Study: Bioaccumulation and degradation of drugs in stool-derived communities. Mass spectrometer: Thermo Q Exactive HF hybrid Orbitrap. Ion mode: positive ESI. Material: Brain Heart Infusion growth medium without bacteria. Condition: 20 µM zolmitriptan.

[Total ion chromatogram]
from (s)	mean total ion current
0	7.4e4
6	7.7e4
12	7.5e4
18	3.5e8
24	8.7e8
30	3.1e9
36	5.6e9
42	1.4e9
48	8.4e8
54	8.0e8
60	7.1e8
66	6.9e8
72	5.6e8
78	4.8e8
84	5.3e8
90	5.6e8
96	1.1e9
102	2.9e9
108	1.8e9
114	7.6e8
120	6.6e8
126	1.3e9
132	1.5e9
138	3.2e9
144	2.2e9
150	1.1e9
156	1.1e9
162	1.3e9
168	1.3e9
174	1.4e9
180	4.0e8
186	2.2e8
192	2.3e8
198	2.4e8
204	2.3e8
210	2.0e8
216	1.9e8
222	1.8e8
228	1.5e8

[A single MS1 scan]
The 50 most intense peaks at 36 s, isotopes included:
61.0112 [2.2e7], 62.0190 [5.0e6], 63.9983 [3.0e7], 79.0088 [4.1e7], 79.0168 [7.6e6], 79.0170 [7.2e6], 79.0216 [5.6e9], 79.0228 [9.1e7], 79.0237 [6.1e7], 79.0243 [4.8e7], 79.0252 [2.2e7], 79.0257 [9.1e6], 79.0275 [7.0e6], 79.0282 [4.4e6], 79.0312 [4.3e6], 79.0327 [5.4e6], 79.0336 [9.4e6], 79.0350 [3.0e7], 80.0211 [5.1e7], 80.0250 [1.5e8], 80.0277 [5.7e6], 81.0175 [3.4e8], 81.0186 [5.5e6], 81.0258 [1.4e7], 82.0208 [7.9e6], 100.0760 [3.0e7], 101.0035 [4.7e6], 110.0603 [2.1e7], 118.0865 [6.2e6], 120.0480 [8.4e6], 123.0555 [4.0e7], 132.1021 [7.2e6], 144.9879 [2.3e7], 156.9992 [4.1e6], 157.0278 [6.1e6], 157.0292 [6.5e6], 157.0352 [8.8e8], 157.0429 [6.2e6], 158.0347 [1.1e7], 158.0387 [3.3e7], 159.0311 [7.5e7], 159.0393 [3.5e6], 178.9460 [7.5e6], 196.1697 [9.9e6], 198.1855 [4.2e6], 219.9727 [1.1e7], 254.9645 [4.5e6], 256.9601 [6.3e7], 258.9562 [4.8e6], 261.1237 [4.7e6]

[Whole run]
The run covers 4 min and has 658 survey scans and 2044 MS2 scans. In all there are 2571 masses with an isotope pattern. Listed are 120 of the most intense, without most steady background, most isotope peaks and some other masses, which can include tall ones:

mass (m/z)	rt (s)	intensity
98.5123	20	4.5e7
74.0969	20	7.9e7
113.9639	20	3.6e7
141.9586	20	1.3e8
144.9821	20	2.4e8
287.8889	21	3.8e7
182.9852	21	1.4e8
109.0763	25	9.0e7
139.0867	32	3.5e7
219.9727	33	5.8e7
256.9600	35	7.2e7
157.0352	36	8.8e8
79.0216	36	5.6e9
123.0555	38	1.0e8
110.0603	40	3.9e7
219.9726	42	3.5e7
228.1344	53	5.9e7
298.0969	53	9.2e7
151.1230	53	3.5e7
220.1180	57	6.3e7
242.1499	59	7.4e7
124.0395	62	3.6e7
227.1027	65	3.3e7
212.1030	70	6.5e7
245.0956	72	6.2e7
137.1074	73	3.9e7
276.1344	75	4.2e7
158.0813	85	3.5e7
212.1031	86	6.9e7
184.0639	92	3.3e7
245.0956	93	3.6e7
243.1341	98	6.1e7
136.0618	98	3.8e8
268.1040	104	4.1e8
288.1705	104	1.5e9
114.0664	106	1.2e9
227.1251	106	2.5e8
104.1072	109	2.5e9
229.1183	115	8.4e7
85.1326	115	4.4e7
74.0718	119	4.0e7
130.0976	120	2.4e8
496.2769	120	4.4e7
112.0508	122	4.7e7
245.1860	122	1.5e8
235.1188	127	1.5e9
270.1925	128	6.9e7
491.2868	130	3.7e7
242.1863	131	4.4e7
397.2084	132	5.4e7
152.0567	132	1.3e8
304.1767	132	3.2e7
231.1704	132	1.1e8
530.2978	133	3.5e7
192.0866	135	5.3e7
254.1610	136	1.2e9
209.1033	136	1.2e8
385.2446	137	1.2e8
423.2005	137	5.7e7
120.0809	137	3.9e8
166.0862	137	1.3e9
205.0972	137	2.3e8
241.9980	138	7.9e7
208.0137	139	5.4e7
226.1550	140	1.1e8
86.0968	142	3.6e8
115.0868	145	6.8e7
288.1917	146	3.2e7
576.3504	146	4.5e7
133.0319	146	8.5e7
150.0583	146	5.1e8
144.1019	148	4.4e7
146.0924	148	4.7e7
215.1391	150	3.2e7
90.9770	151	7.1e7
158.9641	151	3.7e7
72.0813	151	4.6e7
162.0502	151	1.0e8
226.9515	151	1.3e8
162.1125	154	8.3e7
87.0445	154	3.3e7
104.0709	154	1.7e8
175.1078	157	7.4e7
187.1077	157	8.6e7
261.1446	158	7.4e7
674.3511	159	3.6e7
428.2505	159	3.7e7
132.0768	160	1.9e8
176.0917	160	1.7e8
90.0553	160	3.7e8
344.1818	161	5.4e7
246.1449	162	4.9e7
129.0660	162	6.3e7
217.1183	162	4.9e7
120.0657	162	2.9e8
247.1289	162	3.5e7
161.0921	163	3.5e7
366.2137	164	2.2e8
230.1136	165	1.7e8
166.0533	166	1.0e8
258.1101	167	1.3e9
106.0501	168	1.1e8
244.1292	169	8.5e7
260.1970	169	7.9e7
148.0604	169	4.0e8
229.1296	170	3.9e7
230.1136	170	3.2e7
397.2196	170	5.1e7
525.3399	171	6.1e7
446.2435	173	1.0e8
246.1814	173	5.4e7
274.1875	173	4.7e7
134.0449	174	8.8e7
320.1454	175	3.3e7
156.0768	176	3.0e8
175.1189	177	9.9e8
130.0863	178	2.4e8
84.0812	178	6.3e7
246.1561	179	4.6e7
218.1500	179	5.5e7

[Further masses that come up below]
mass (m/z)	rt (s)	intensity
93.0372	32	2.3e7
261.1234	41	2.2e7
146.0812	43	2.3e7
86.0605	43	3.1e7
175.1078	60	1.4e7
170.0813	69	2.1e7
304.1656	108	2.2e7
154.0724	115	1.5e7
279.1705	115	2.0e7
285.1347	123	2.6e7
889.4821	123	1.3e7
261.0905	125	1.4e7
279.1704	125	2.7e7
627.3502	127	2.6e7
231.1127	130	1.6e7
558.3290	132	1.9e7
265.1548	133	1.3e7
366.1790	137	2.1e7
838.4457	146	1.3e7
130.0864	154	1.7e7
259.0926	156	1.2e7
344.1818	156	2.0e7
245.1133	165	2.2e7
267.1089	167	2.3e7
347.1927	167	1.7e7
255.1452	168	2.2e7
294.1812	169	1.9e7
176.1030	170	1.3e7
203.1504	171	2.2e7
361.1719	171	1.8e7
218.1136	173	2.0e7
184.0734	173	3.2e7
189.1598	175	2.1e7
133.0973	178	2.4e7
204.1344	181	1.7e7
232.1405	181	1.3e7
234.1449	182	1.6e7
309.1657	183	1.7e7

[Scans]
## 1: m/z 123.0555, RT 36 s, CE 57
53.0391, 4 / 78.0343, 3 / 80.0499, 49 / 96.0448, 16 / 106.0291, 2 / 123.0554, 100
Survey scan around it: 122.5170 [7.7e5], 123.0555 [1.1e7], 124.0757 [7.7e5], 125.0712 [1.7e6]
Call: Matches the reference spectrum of Nicotinamide. Formula C6H6N2O, ion [M+H]+, structure NC(=O)c1cccnc1.
Annotated peaks: 53.0391 = C4H5+ loss of C2H2N2O; 78.0343 = C5H4N+ loss of CH3NO; 80.0499 = C5H6N+ loss of HNCO; 96.0448 = C5H6NO+ loss of HCN; 106.0291 = C6H4NO+ loss of NH3; 123.0554 = precursor

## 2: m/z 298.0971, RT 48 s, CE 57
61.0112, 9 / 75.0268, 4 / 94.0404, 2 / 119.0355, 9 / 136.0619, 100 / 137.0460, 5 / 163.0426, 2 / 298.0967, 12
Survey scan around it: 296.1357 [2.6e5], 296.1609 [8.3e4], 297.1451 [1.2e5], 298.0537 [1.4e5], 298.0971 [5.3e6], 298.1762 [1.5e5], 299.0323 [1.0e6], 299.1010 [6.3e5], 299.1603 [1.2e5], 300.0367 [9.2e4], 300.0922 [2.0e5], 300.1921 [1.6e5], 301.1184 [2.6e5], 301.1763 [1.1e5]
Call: C11H15N5O3S, seen as [M+H]+. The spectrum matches 5'-methylthioadenosine, c12ncn(C3OC(CSC)C(O)C3O)c1ncnc2N (MSI level 2).
Annotated peaks: 61.0112 = C2H5S+; 75.0268 = C3H7S+; 94.0404 = C4H4N3+; 119.0355 = C5H3N4+; 136.0619 = C5H6N5+ protonated adenine; 137.0460 = C5H5N4O+; 298.0967 = precursor

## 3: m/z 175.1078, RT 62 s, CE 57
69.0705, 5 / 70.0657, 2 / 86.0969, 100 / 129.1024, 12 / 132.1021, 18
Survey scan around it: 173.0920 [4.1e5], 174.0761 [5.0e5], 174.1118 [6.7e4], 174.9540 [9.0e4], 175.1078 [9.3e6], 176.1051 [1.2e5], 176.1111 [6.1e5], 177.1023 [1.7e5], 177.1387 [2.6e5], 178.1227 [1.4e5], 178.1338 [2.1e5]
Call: Tentatively 2-(carbamoylamino)-3-methylpentanoic acid, CCC(C)C(NC(N)=O)C(=O)O or a related isomer (C7H14N2O3, [M+H]+). Confidence 0.51.
Annotated peaks: 69.0705 = C5H9+; 86.0969 = C5H12N+ loss of C2H3NO3; 129.1024 = C6H13N2O+ loss of CH2O2; 132.1021 = C6H14NO2+ loss of HNCO
Candidates for C7H14N2O3 [M+H]+, with the chance of each: 2-(carbamoylamino)-3-methylpentanoic acid, CCC(C)C(NC(N)=O)C(=O)O 0.40; CC(C)CC(NC(N)=O)C(=O)O 0.04; other 0.56

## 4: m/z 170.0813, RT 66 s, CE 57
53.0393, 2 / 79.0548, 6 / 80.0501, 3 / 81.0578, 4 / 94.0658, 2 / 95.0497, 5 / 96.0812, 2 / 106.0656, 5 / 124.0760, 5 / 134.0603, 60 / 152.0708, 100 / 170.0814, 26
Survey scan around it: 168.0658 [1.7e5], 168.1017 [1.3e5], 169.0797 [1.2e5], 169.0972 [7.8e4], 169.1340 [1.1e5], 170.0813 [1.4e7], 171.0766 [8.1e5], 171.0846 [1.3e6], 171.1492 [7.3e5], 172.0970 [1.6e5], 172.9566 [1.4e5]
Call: [M+H]+, C8H11NO3, Cc1ncc(CO)c(CO)c1O, pyridoxine [level 2].
Annotated peaks: 79.0548 = C6H7+ loss of C2H5NO3; 80.0501 = C5H6N+ loss of C3H6O3; 94.0658 = C6H8N+ loss of C2H4O3; 95.0497 = C6H7O+ loss of C2H5NO2; 96.0812 = C6H10N+ loss of C2H2O3; 106.0656 = C7H8N+ loss of CH2O2 + H2O; 124.0760 = C7H10NO+ loss of CH2O2; 134.0603 = C8H8NO+ loss of 2 H2O; 152.0708 = C8H10NO2+ loss of H2O; 170.0814 = precursor

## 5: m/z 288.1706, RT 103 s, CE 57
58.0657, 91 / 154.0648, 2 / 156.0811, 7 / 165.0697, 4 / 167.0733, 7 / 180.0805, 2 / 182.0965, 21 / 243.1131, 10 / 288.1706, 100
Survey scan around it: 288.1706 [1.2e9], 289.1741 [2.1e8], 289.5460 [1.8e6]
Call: [M+H]+, C16H21N3O2, CN(C)CCc1c[nH]c2ccc(CC3COC(=O)N3)cc12, Zolmitriptan [level 2].
Annotated peaks: 58.0657 = C3H8N+ dimethyliminium; 154.0648 = C11H8N+; 156.0811 = C11H10N+; 165.0697 = C13H9+; 180.0805 = C13H10N+; 182.0965 = C13H12N+; 243.1131 = C14H15N2O2+ loss of C2H7N; 288.1706 = precursor

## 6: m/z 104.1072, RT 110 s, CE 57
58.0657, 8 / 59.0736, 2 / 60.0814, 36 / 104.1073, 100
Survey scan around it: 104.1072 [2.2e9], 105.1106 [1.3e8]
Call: Choline, C[N+](C)(C)CCO; C5H14NO, [M]+. No standard was run. Confidence 0.93. Likely class: Organonitrogen compounds.
Annotated peaks: 58.0657 = C3H8N+ dimethyliminium; 60.0814 = C3H10N+ protonated trimethylamine; 104.1073 = precursor
Candidates for C5H14NO [M]+, with the chance of each: Choline, C[N+](C)(C)CCO 0.93; other 0.07

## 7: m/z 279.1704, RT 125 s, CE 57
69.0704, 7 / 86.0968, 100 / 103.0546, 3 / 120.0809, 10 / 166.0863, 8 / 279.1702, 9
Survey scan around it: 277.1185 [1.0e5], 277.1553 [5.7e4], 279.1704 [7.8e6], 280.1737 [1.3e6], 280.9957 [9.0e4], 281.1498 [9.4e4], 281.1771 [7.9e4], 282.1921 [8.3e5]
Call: Tentatively H-Leu-Phe-OH, CC(C)CC(N)C(=O)NC(Cc1ccccc1)C(=O)O or a related isomer (C15H22N2O3, [M+H]+). Confidence 0.52.
Annotated peaks: 69.0704 = C5H9+; 86.0968 = C5H12N+; 120.0809 = C8H10N+; 166.0863 = C9H12NO2+; 279.1702 = precursor

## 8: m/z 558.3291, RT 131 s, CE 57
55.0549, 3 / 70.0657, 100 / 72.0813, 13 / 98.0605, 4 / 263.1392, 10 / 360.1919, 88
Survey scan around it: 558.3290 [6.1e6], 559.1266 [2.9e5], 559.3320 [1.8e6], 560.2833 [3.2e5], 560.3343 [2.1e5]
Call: [M+H]+ of C29H43N5O6; probably CC(C)C(N)C(=O)NC(C(=O)N1CCCC1C(=O)N1CCCC1C(=O)NC(Cc1ccccc1)C(=O)O)C(C)C or a near isomer. Confidence 0.77.
Annotated peaks: 70.0657 = C4H8N+; 72.0813 = C4H10N+; 98.0605 = C5H8NO+; 263.1392 = C14H19N2O3+; 360.1919 = C19H26N3O4+

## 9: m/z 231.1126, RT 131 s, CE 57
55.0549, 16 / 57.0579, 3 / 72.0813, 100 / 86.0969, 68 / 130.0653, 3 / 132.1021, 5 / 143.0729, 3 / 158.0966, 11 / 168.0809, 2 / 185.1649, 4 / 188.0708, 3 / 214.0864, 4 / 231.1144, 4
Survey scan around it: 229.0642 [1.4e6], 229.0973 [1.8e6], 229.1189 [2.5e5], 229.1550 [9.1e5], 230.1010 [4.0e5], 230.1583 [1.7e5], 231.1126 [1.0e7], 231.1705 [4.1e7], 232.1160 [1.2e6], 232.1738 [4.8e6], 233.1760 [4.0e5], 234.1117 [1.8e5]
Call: Likely Tetrahydroharman-3-carboxylic acid, CC1NC(C(=O)O)Cc2c1[nH]c1ccccc21 (C13H14N2O2, [M+H]+). Confidence 0.81. The spectrum may be mixed.
Annotated peaks: 55.0549 = C4H7+; 72.0813 = C4H10N+; 158.0966 = C11H12N+ loss of C2H3NO2; 231.1144 = precursor
Candidates for C13H14N2O2 [M+H]+, with the chance of each: Tetrahydroharman-3-carboxylic acid, CC1NC(C(=O)O)Cc2c1[nH]c1ccccc21 0.81; other 0.19

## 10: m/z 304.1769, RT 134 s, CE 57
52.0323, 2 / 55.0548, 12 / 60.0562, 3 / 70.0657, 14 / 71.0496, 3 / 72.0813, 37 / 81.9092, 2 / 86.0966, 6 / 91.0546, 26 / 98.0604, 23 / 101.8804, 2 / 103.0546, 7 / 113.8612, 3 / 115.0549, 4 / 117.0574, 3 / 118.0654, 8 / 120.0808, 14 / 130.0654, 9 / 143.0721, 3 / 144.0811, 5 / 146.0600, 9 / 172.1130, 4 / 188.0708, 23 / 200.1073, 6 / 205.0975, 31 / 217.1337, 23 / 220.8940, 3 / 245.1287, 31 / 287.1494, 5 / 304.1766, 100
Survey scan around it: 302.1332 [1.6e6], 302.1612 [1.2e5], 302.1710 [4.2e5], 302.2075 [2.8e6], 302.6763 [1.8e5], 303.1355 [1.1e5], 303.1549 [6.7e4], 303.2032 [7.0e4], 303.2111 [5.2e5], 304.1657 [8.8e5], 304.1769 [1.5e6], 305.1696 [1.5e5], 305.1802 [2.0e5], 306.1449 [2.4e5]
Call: [M+H]+ of C15H21N5O2; probably N=C(N)NCCCC1NC(=O)C(Cc2ccccc2)NC1=O or a near isomer. Confidence 0.70.
Annotated peaks: 55.0548 = C4H7+; 70.0657 = C4H8N+; 71.0496 = C4H7O+; 72.0813 = C4H10N+; 86.0966 = C5H12N+; 91.0546 = C7H7+; 98.0604 = C5H8NO+; 103.0546 = C8H7+; 115.0549 = C9H7+; 118.0654 = C8H8N+; 120.0808 = C8H10N+; 130.0654 = C9H8N+; 144.0811 = C10H10N+; 146.0600 = C9H8NO+; 172.1130 = C12H14N+; 188.0708 = C11H10NO2+; 200.1073 = C13H14NO+; 205.0975 = C11H13N2O2+ loss of C4H9N3; 217.1337 = C13H17N2O+ loss of C2H5N3O; 245.1287 = C14H17N2O2+ loss of CH5N3; 304.1766 = precursor

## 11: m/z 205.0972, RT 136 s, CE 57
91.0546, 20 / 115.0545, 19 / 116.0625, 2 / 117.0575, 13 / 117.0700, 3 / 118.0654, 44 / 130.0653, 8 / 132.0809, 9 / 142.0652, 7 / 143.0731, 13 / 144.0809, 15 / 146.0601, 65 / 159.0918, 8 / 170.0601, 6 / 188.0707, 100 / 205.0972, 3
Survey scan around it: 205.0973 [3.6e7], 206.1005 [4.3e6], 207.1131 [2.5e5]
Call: Putatively Tryptophan (C11H12N2O2, [M+H]+): NC(Cc1c[nH]c2ccccc12)C(=O)O.
Annotated peaks: 91.0546 = C7H7+; 115.0545 = C9H7+ loss of C2H6N2O2; 117.0575 = C8H7N+•; 117.0700 = C9H9+ loss of C2H4N2O2; 118.0654 = C8H8N+ from *c1c[nH]c2ccccc12; 130.0653 = C9H8N+ indolylmethyl (quinolinium); 132.0809 = C9H10N+ from *Cc1c[nH]c2ccccc12; 142.0652 = C10H8N+ loss of CH5NO2; 143.0731 = C10H9N+•; 144.0809 = C10H10N+ loss of CH3NO2; 146.0601 = C9H8NO+ loss of C2H5NO; 159.0918 = C10H11N2+ tryptophan immonium; 170.0601 = C11H8NO+ loss of H2O + NH3; 188.0707 = C11H10NO2+ loss of NH3; 205.0972 = precursor

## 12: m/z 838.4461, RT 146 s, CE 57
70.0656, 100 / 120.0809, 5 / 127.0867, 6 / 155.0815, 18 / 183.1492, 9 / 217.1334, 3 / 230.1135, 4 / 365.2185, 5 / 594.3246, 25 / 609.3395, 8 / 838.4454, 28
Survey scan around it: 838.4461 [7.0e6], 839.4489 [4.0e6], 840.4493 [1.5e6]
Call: Tentatively CCC(C)C(NC(=O)C1CCCN1C(=O)CNC(=O)C1CCCN1C(=O)C(Cc1ccccc1)NC(=O)C1CCCN1)C(=O)N1CCCC1C(=O)NC(CC(N)=O)C(=O)O or a related isomer (C41H59N9O10, [M+H]+). Confidence 0.50.
Annotated peaks: 70.0656 = C4H8N+; 120.0809 = C8H10N+; 127.0867 = C6H11N2O+; 155.0815 = C7H11N2O2+; 183.1492 = C10H19N2O+; 838.4454 = precursor
Candidates for C41H59N9O10 [M+H]+, with the chance of each: CCC(C)C(NC(=O)C1CCCN1C(=O)CNC(=O)C1CCCN1C(=O)C(Cc1ccccc1)NC(=O)C1CCCN1)C(=O)N1CCCC1C(=O)NC(CC(N)=O)C(=O)O 0.42; CC(C)CC(NC(=O)C1CCCN1C(=O)CNC(=O)C1CCCN1C(=O)C(Cc1ccccc1)NC(=O)C1CCCN1)C(=O)N1CCCC1C(=O)NC(CC(N)=O)C(=O)O (in silico) 0.03; other 0.55

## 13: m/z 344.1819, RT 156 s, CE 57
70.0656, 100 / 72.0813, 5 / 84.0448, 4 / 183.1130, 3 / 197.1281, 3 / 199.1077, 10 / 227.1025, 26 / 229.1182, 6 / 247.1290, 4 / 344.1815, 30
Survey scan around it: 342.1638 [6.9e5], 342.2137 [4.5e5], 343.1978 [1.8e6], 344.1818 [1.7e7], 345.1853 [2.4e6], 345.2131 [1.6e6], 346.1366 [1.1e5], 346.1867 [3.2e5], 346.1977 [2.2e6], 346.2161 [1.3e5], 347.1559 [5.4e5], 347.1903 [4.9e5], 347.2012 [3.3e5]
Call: [M+H]+ of C15H25N3O6; probably Pro-Glu-Val, CC(C)C(NC(=O)C(CCC(=O)O)NC(=O)C1CCCN1)C(=O)O or a near isomer. Confidence 0.77. Likely class: Carboxylic acids and derivatives.
Annotated peaks: 70.0656 = C4H8N+; 72.0813 = C4H10N+; 199.1077 = C9H15N2O3+; 227.1025 = C10H15N2O4+; 229.1182 = C10H17N2O4+; 247.1290 = C10H19N2O5+ loss of C5H7NO; 344.1815 = precursor

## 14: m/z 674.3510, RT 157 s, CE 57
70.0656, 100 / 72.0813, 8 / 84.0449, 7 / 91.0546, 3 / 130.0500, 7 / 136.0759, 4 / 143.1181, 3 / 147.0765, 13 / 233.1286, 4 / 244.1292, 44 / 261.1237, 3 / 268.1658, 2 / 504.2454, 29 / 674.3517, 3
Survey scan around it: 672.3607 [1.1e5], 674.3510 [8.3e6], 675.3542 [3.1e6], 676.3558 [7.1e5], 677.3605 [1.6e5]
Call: Tentatively CC(N)C(=O)NC(C(=O)N1CCCC1C(=O)NC(Cc1ccc(O)cc1)C(=O)N1CCCC1C(=O)NC(CCC(N)=O)C(=O)O)C(C)C or a related isomer (C32H47N7O9, [M+H]+). Confidence 0.55.
Annotated peaks: 70.0656 = C4H8N+; 72.0813 = C4H10N+; 84.0449 = C4H6NO+; 130.0500 = C5H8NO3+; 147.0765 = C5H11N2O3+; 244.1292 = C10H18N3O4+; 504.2454 = C24H34N5O7+; 674.3517 = precursor

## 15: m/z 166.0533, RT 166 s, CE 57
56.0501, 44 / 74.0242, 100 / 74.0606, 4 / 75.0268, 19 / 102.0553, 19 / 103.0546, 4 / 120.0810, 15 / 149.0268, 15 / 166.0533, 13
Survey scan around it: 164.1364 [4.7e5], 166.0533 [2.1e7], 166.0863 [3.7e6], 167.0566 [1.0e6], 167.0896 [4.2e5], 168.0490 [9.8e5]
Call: Level 2: Methionine sulfoxide | C5H11NO3S | [M+H]+ | CS(=O)CCC(N)C(=O)O.
Annotated peaks: 56.0501 = C3H6N+; 74.0242 = C2H4NO2+ loss of C3H8OS; 74.0606 = C3H8NO+ loss of C2H4O2S; 102.0553 = C4H8NO2+ from *CCC(N)C(=O)O; 149.0268 = C5H9O3S+ loss of NH3; 166.0533 = precursor

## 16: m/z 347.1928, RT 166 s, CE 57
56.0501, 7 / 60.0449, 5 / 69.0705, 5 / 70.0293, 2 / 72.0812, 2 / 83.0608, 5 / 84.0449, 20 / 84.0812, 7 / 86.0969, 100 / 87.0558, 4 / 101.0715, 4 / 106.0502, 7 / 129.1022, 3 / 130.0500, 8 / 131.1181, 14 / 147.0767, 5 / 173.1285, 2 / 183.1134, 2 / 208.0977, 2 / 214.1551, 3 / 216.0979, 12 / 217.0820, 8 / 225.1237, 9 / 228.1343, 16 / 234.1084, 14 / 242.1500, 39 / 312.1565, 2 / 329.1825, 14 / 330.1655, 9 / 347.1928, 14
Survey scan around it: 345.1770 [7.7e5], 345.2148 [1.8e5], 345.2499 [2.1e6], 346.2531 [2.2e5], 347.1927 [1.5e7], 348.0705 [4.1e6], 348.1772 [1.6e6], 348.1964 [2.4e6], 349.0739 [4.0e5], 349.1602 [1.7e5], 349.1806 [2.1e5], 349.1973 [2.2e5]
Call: Tentatively Ile-Gln-Ser, CCC(C)C(N)C(=O)NC(CCC(N)=O)C(=O)NC(CO)C(=O)O or a related isomer (C14H26N4O6, [M+H]+). Confidence 0.51.
Annotated peaks: 56.0501 = C3H6N+; 60.0449 = C2H6NO+; 69.0705 = C5H9+; 83.0608 = C4H7N2+; 84.0449 = C4H6NO+; 84.0812 = C5H10N+; 86.0969 = C5H12N+; 87.0558 = C3H7N2O+; 101.0715 = C4H9N2O+; 106.0502 = C3H8NO3+; 130.0500 = C5H8NO3+; 131.1181 = C6H15N2O+; 147.0767 = C5H11N2O3+; 216.0979 = C8H14N3O4+; 217.0820 = C8H13N2O5+; 225.1237 = C11H17N2O3+; 228.1343 = C10H18N3O3+; 234.1084 = C8H16N3O5+; 242.1500 = C11H20N3O3+; 329.1825 = C14H25N4O5+ loss of H2O; 347.1928 = precursor
Candidates for C14H26N4O6 [M+H]+, with the chance of each: Ile-Gln-Ser, CCC(C)C(N)C(=O)NC(CCC(N)=O)C(=O)NC(CO)C(=O)O 0.20; Leu-Gln-Ser, CC(C)CC(N)C(=O)NC(CCC(N)=O)C(=O)NC(CO)C(=O)O 0.12; other 0.68

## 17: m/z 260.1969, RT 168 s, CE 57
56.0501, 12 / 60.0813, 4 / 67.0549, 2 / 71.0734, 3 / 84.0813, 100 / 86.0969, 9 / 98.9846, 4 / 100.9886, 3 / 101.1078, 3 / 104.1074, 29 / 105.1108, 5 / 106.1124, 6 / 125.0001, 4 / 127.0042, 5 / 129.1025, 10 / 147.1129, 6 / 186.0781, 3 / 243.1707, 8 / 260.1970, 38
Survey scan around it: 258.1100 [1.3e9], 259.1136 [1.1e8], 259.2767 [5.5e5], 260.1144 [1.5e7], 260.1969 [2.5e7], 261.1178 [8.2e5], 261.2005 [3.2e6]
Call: Tentative: H-Lys-Leu-OH (C12H25N3O3, [M+H]+), CC(C)CC(NC(=O)C(N)CCCCN)C(=O)O, or a close isomer.
Annotated peaks: 56.0501 = C3H6N+; 67.0549 = C5H7+; 84.0813 = C5H10N+; 86.0969 = C5H12N+; 101.1078 = C5H13N2+; 129.1025 = C6H13N2O+; 147.1129 = C6H15N2O2+; 243.1707 = C12H23N2O3+ loss of NH3; 260.1970 = precursor

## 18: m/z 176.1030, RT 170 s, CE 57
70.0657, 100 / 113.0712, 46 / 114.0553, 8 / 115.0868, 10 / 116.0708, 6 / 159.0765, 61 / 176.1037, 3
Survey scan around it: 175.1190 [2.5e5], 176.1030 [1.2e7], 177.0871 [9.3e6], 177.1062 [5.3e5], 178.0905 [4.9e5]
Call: Putatively Citrulline (C6H13N3O3, [M+H]+): NC(=O)NCCCC(N)C(=O)O.
Annotated peaks: 70.0657 = C4H8N+; 113.0712 = C5H9N2O+ loss of CH5NO2; 114.0553 = C5H8NO2+ loss of CH6N2O; 115.0868 = C5H11N2O+ loss of CH3NO2; 116.0708 = C5H10NO2+ from *CCCC(N)C(=O)O; 159.0765 = C6H11N2O3+ loss of NH3; 176.1037 = precursor

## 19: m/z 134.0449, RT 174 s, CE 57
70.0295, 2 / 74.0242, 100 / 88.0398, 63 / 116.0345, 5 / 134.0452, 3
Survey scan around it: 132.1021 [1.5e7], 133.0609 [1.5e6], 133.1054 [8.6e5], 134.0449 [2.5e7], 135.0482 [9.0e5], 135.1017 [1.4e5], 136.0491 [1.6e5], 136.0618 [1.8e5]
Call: Aspartic acid, NC(CC(=O)O)C(=O)O; C4H7NO4, [M+H]+. No standard was run. Confidence 0.97. Likely class: Carboxylic acids and derivatives.
Annotated peaks: 74.0242 = C2H4NO2+ loss of C2H4O2; 88.0398 = C3H6NO2+ loss of CH2O2; 116.0345 = C4H6NO3+ loss of H2O; 134.0452 = precursor
Candidates for C4H7NO4 [M+H]+, with the chance of each: Aspartic acid, NC(CC(=O)O)C(=O)O 0.97; other 0.03

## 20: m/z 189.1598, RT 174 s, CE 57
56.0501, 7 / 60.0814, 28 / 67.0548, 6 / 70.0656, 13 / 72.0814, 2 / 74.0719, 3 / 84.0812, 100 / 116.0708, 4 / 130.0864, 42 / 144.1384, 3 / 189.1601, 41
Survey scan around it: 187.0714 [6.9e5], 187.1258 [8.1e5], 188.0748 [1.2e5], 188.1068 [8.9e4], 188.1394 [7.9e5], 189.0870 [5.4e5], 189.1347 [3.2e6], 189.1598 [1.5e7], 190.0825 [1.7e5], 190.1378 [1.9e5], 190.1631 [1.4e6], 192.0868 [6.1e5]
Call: [M+H]+ of Nepsilon,nepsilon,nepsilon-trimethyllysine (C9H20N2O2); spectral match. C[N+](C)(C)CCCCC(N)C(=O)[O-].
Annotated peaks: 56.0501 = C3H6N+; 60.0814 = C3H10N+ protonated trimethylamine; 67.0548 = C5H7+; 84.0812 = C5H10N+; 130.0864 = C6H12NO2+ loss of C3H9N; 144.1384 = C8H18NO+ loss of CH3NO; 189.1601 = precursor

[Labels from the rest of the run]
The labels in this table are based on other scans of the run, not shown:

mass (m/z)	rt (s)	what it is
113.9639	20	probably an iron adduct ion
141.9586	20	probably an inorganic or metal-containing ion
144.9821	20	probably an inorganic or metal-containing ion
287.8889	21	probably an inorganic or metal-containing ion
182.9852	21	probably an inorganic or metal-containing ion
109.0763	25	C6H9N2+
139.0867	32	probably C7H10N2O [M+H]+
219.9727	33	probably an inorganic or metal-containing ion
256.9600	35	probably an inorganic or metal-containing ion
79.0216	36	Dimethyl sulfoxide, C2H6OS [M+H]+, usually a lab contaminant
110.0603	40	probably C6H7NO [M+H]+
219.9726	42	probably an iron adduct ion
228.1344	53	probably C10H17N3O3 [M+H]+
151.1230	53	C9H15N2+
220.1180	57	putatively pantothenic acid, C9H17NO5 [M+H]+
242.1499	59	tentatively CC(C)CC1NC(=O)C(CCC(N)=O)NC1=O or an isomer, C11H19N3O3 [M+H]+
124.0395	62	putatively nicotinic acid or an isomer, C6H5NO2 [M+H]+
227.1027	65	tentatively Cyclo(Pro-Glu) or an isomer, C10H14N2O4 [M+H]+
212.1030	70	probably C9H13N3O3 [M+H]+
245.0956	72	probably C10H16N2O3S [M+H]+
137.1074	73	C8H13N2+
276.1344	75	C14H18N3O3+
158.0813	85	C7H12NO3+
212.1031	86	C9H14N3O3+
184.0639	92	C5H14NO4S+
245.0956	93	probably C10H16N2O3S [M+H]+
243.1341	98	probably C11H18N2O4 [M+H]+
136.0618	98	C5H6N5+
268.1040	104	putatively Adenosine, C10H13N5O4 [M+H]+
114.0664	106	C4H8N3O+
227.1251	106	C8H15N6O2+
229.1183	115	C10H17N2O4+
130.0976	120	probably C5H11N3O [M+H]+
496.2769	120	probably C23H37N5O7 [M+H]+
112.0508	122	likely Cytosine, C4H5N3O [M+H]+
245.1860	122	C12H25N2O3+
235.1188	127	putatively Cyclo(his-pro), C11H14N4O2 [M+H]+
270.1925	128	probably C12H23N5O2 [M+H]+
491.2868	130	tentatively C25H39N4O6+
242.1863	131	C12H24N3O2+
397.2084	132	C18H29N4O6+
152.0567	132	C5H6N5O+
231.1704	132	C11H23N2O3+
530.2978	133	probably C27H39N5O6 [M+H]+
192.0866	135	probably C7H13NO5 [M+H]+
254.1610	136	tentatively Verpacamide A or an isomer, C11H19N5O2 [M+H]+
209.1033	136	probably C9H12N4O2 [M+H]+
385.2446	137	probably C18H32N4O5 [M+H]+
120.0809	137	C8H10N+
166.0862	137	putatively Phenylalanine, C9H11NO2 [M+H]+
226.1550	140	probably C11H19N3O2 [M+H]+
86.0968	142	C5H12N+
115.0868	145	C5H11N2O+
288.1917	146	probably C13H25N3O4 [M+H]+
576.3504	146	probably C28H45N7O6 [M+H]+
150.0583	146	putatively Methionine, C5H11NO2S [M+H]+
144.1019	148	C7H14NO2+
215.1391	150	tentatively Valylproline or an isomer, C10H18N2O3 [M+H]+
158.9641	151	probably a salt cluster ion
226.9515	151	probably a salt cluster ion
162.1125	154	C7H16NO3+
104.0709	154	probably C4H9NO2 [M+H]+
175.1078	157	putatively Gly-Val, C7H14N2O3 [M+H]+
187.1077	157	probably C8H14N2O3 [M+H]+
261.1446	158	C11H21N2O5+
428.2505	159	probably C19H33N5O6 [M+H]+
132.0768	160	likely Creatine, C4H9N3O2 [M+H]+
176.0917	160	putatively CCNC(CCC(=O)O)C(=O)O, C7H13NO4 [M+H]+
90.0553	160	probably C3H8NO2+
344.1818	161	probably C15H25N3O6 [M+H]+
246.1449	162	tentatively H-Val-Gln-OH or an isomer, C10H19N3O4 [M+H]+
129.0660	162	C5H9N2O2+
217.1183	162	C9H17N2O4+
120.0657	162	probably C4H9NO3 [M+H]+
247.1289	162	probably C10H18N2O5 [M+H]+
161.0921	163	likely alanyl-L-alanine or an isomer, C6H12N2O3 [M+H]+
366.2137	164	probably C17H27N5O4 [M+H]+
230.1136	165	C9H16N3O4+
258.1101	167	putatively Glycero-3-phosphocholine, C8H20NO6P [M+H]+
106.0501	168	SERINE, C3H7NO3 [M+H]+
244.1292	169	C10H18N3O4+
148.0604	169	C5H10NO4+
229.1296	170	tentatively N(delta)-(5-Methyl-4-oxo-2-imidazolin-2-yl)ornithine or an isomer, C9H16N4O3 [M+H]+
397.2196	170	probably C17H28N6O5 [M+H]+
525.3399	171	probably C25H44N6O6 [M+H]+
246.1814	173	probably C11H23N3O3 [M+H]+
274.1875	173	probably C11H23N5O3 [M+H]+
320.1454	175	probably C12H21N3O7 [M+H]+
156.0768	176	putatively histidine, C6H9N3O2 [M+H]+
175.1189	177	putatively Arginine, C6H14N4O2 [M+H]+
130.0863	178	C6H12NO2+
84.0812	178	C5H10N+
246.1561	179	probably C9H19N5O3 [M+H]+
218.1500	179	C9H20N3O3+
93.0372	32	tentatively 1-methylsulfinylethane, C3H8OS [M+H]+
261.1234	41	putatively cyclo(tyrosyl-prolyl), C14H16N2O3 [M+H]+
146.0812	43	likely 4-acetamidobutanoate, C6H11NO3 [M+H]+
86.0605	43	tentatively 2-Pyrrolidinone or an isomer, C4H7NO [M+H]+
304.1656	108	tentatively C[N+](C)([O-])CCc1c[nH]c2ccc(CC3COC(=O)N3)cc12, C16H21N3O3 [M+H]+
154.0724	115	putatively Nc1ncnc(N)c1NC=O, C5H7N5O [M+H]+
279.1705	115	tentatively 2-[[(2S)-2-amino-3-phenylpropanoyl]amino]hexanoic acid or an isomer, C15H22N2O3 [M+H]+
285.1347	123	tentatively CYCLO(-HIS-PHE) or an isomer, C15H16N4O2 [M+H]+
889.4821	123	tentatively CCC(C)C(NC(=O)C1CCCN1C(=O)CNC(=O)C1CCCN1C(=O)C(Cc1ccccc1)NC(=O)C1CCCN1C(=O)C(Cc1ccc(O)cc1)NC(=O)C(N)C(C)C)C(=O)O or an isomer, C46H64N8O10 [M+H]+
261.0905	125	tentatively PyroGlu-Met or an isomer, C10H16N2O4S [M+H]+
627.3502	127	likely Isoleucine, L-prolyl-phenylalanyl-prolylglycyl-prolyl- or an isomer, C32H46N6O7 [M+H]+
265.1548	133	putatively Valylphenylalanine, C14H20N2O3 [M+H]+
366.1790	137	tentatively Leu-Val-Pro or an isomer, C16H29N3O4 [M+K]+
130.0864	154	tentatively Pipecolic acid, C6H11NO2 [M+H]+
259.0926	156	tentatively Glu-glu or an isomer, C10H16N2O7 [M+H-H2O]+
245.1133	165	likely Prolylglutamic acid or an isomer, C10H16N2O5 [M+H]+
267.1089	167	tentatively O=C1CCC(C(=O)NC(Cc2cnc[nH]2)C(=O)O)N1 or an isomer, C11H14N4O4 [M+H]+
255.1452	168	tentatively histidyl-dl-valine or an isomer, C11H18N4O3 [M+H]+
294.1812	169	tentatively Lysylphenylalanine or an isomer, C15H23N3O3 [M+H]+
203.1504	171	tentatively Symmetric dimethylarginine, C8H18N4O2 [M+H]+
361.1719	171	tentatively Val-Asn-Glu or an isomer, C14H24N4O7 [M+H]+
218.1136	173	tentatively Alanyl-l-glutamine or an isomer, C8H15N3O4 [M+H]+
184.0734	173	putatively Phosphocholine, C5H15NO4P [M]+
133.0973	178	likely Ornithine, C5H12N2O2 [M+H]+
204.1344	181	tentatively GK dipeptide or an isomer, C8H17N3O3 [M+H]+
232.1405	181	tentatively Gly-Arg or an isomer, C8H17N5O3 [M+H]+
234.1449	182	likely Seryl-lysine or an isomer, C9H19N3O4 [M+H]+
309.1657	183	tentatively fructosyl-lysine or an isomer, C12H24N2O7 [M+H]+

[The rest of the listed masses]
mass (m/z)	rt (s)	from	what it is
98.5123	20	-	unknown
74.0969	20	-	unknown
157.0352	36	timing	probably [2M+H]+ of the molecule that gives 79.0216 (Dimethyl sulfoxide), usually a lab contaminant
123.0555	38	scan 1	putatively Nicotinamide, C6H6N2O [M+H]+
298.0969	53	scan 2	putatively 5'-methylthioadenosine, C11H15N5O3S [M+H]+
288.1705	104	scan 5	putatively Zolmitriptan, C16H21N3O2 [M+H]+
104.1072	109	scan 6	Choline, C5H14NO [M]+
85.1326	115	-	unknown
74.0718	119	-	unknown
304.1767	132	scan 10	likely N=C(N)NCCCC1NC(=O)C(Cc2ccccc2)NC1=O or an isomer, C15H21N5O2 [M+H]+
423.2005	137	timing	probably [M+K]+ of the molecule that gives 385.2446 (C18H32N4O5)
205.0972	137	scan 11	putatively Tryptophan, C11H12N2O2 [M+H]+
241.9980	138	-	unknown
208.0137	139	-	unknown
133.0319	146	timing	probably [M+H-NH3]+ of the molecule that gives 150.0583 (putatively Methionine)
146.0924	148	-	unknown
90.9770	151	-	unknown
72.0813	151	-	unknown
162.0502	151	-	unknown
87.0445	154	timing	probably [M+H-NH3]+ of the molecule that gives 104.0709 (C4H9NO2)
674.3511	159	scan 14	tentatively CC(N)C(=O)NC(C(=O)N1CCCC1C(=O)NC(Cc1ccc(O)cc1)C(=O)N1CCCC1C(=O)NC(CCC(N)=O)C(=O)O)C(C)C or an isomer, C32H47N7O9 [M+H]+
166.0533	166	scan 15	putatively Methionine sulfoxide, C5H11NO3S [M+H]+
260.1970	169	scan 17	tentatively H-Lys-Leu-OH or an isomer, C12H25N3O3 [M+H]+
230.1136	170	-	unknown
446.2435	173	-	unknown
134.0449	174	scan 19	Aspartic acid, C4H7NO4 [M+H]+
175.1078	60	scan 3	tentatively 2-(carbamoylamino)-3-methylpentanoic acid or an isomer, C7H14N2O3 [M+H]+
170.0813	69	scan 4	putatively pyridoxine, C8H11NO3 [M+H]+
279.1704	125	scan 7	tentatively H-Leu-Phe-OH or an isomer, C15H22N2O3 [M+H]+
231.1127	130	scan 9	likely Tetrahydroharman-3-carboxylic acid, C13H14N2O2 [M+H]+ (the spectrum may be mixed)
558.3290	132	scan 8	likely CC(C)C(N)C(=O)NC(C(=O)N1CCCC1C(=O)N1CCCC1C(=O)NC(Cc1ccccc1)C(=O)O)C(C)C or an isomer, C29H43N5O6 [M+H]+
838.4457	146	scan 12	tentatively CCC(C)C(NC(=O)C1CCCN1C(=O)CNC(=O)C1CCCN1C(=O)C(Cc1ccccc1)NC(=O)C1CCCN1)C(=O)N1CCCC1C(=O)NC(CC(N)=O)C(=O)O or an isomer, C41H59N9O10 [M+H]+
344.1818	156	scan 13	likely Pro-Glu-Val or an isomer, C15H25N3O6 [M+H]+
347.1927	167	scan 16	tentatively Ile-Gln-Ser or an isomer, C14H26N4O6 [M+H]+
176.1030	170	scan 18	putatively Citrulline, C6H13N3O3 [M+H]+
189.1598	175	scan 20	putatively Nepsilon,nepsilon,nepsilon-trimethyllysine, C9H20N2O2 [M+H]+

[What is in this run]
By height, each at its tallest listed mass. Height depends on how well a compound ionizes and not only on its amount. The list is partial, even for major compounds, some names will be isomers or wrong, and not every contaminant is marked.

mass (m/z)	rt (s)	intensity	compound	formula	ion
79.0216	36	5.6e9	Dimethyl sulfoxide, usually a lab contaminant	C2H6OS	[M+H]+
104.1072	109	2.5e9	Choline	C5H14NO	[M]+
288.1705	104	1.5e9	putatively Zolmitriptan	C16H21N3O2	[M+H]+
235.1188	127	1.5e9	putatively Cyclo(his-pro)	C11H14N4O2	[M+H]+
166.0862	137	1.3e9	putatively Phenylalanine	C9H11NO2	[M+H]+
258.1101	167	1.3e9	putatively Glycero-3-phosphocholine	C8H20NO6P	[M+H]+
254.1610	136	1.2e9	tentatively Verpacamide A or an isomer	C11H19N5O2	[M+H]+
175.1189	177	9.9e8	putatively Arginine	C6H14N4O2	[M+H]+
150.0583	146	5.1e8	putatively Methionine	C5H11NO2S	[M+H]+
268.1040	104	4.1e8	putatively Adenosine	C10H13N5O4	[M+H]+
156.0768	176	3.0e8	putatively histidine	C6H9N3O2	[M+H]+
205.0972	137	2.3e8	putatively Tryptophan	C11H12N2O2	[M+H]+
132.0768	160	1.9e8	likely Creatine	C4H9N3O2	[M+H]+
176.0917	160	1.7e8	putatively CCNC(CCC(=O)O)C(=O)O	C7H13NO4	[M+H]+
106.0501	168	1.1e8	SERINE	C3H7NO3	[M+H]+
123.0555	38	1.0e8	putatively Nicotinamide	C6H6N2O	[M+H]+
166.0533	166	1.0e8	putatively Methionine sulfoxide	C5H11NO3S	[M+H]+
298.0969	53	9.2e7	putatively 5'-methylthioadenosine	C11H15N5O3S	[M+H]+
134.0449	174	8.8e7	Aspartic acid	C4H7NO4	[M+H]+
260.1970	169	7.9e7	tentatively H-Lys-Leu-OH or an isomer	C12H25N3O3	[M+H]+
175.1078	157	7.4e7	putatively Gly-Val	C7H14N2O3	[M+H]+
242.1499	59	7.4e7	tentatively CC(C)CC1NC(=O)C(CCC(N)=O)NC1=O or an isomer	C11H19N3O3	[M+H]+
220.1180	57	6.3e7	putatively pantothenic acid	C9H17NO5	[M+H]+
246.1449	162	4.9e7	tentatively H-Val-Gln-OH or an isomer	C10H19N3O4	[M+H]+
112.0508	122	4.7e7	likely Cytosine	C4H5N3O	[M+H]+
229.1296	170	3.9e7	tentatively N(delta)-(5-Methyl-4-oxo-2-imidazolin-2-yl)ornithine or an isomer	C9H16N4O3	[M+H]+
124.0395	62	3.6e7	putatively nicotinic acid or an isomer	C6H5NO2	[M+H]+
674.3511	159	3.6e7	tentatively CC(N)C(=O)NC(C(=O)N1CCCC1C(=O)NC(Cc1ccc(O)cc1)C(=O)N1CCCC1C(=O)NC(CCC(N)=O)C(=O)O)C(C)C or an isomer	C32H47N7O9	[M+H]+
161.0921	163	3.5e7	likely alanyl-L-alanine or an isomer	C6H12N2O3	[M+H]+
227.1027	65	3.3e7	tentatively Cyclo(Pro-Glu) or an isomer	C10H14N2O4	[M+H]+
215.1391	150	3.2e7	tentatively Valylproline or an isomer	C10H18N2O3	[M+H]+
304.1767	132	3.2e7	likely N=C(N)NCCCC1NC(=O)C(Cc2ccccc2)NC1=O or an isomer	C15H21N5O2	[M+H]+
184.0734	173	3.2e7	putatively Phosphocholine	C5H15NO4P	[M]+
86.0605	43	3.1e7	tentatively 2-Pyrrolidinone or an isomer	C4H7NO	[M+H]+
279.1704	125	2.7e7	tentatively H-Leu-Phe-OH or an isomer	C15H22N2O3	[M+H]+
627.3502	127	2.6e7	likely Isoleucine, L-prolyl-phenylalanyl-prolylglycyl-prolyl- or an isomer	C32H46N6O7	[M+H]+
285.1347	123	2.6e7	tentatively CYCLO(-HIS-PHE) or an isomer	C15H16N4O2	[M+H]+
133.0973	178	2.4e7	likely Ornithine	C5H12N2O2	[M+H]+
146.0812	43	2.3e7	likely 4-acetamidobutanoate	C6H11NO3	[M+H]+
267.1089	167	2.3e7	tentatively O=C1CCC(C(=O)NC(Cc2cnc[nH]2)C(=O)O)N1 or an isomer	C11H14N4O4	[M+H]+
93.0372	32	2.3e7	tentatively 1-methylsulfinylethane	C3H8OS	[M+H]+
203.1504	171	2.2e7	tentatively Symmetric dimethylarginine	C8H18N4O2	[M+H]+
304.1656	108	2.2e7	tentatively C[N+](C)([O-])CCc1c[nH]c2ccc(CC3COC(=O)N3)cc12	C16H21N3O3	[M+H]+
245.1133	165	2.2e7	likely Prolylglutamic acid or an isomer	C10H16N2O5	[M+H]+
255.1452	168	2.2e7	tentatively histidyl-dl-valine or an isomer	C11H18N4O3	[M+H]+
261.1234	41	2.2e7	putatively cyclo(tyrosyl-prolyl)	C14H16N2O3	[M+H]+
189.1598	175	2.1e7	putatively Nepsilon,nepsilon,nepsilon-trimethyllysine	C9H20N2O2	[M+H]+
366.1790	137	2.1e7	tentatively Leu-Val-Pro or an isomer	C16H29N3O4	[M+K]+
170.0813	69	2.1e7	putatively pyridoxine	C8H11NO3	[M+H]+
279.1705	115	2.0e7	tentatively 2-[[(2S)-2-amino-3-phenylpropanoyl]amino]hexanoic acid or an isomer	C15H22N2O3	[M+H]+
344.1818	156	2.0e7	likely Pro-Glu-Val or an isomer	C15H25N3O6	[M+H]+
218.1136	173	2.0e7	tentatively Alanyl-l-glutamine or an isomer	C8H15N3O4	[M+H]+
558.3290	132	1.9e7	likely CC(C)C(N)C(=O)NC(C(=O)N1CCCC1C(=O)N1CCCC1C(=O)NC(Cc1ccccc1)C(=O)O)C(C)C or an isomer	C29H43N5O6	[M+H]+
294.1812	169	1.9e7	tentatively Lysylphenylalanine or an isomer	C15H23N3O3	[M+H]+
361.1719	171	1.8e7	tentatively Val-Asn-Glu or an isomer	C14H24N4O7	[M+H]+
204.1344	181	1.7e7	tentatively GK dipeptide or an isomer	C8H17N3O3	[M+H]+
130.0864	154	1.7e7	tentatively Pipecolic acid	C6H11NO2	[M+H]+
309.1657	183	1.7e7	tentatively fructosyl-lysine or an isomer	C12H24N2O7	[M+H]+
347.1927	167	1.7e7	tentatively Ile-Gln-Ser or an isomer	C14H26N4O6	[M+H]+
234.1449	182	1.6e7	likely Seryl-lysine or an isomer	C9H19N3O4	[M+H]+
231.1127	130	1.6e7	likely Tetrahydroharman-3-carboxylic acid (the spectrum may be mixed)	C13H14N2O2	[M+H]+
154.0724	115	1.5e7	putatively Nc1ncnc(N)c1NC=O	C5H7N5O	[M+H]+
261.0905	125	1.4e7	tentatively PyroGlu-Met or an isomer	C10H16N2O4S	[M+H]+
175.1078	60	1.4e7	tentatively 2-(carbamoylamino)-3-methylpentanoic acid or an isomer	C7H14N2O3	[M+H]+
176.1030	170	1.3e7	putatively Citrulline	C6H13N3O3	[M+H]+
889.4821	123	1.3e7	tentatively CCC(C)C(NC(=O)C1CCCN1C(=O)CNC(=O)C1CCCN1C(=O)C(Cc1ccccc1)NC(=O)C1CCCN1C(=O)C(Cc1ccc(O)cc1)NC(=O)C(N)C(C)C)C(=O)O or an isomer	C46H64N8O10	[M+H]+
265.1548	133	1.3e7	putatively Valylphenylalanine	C14H20N2O3	[M+H]+
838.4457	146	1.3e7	tentatively CCC(C)C(NC(=O)C1CCCN1C(=O)CNC(=O)C1CCCN1C(=O)C(Cc1ccccc1)NC(=O)C1CCCN1)C(=O)N1CCCC1C(=O)NC(CC(N)=O)C(=O)O or an isomer	C41H59N9O10	[M+H]+
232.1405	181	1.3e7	tentatively Gly-Arg or an isomer	C8H17N5O3	[M+H]+
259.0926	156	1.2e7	tentatively Glu-glu or an isomer	C10H16N2O7	[M+H-H2O]+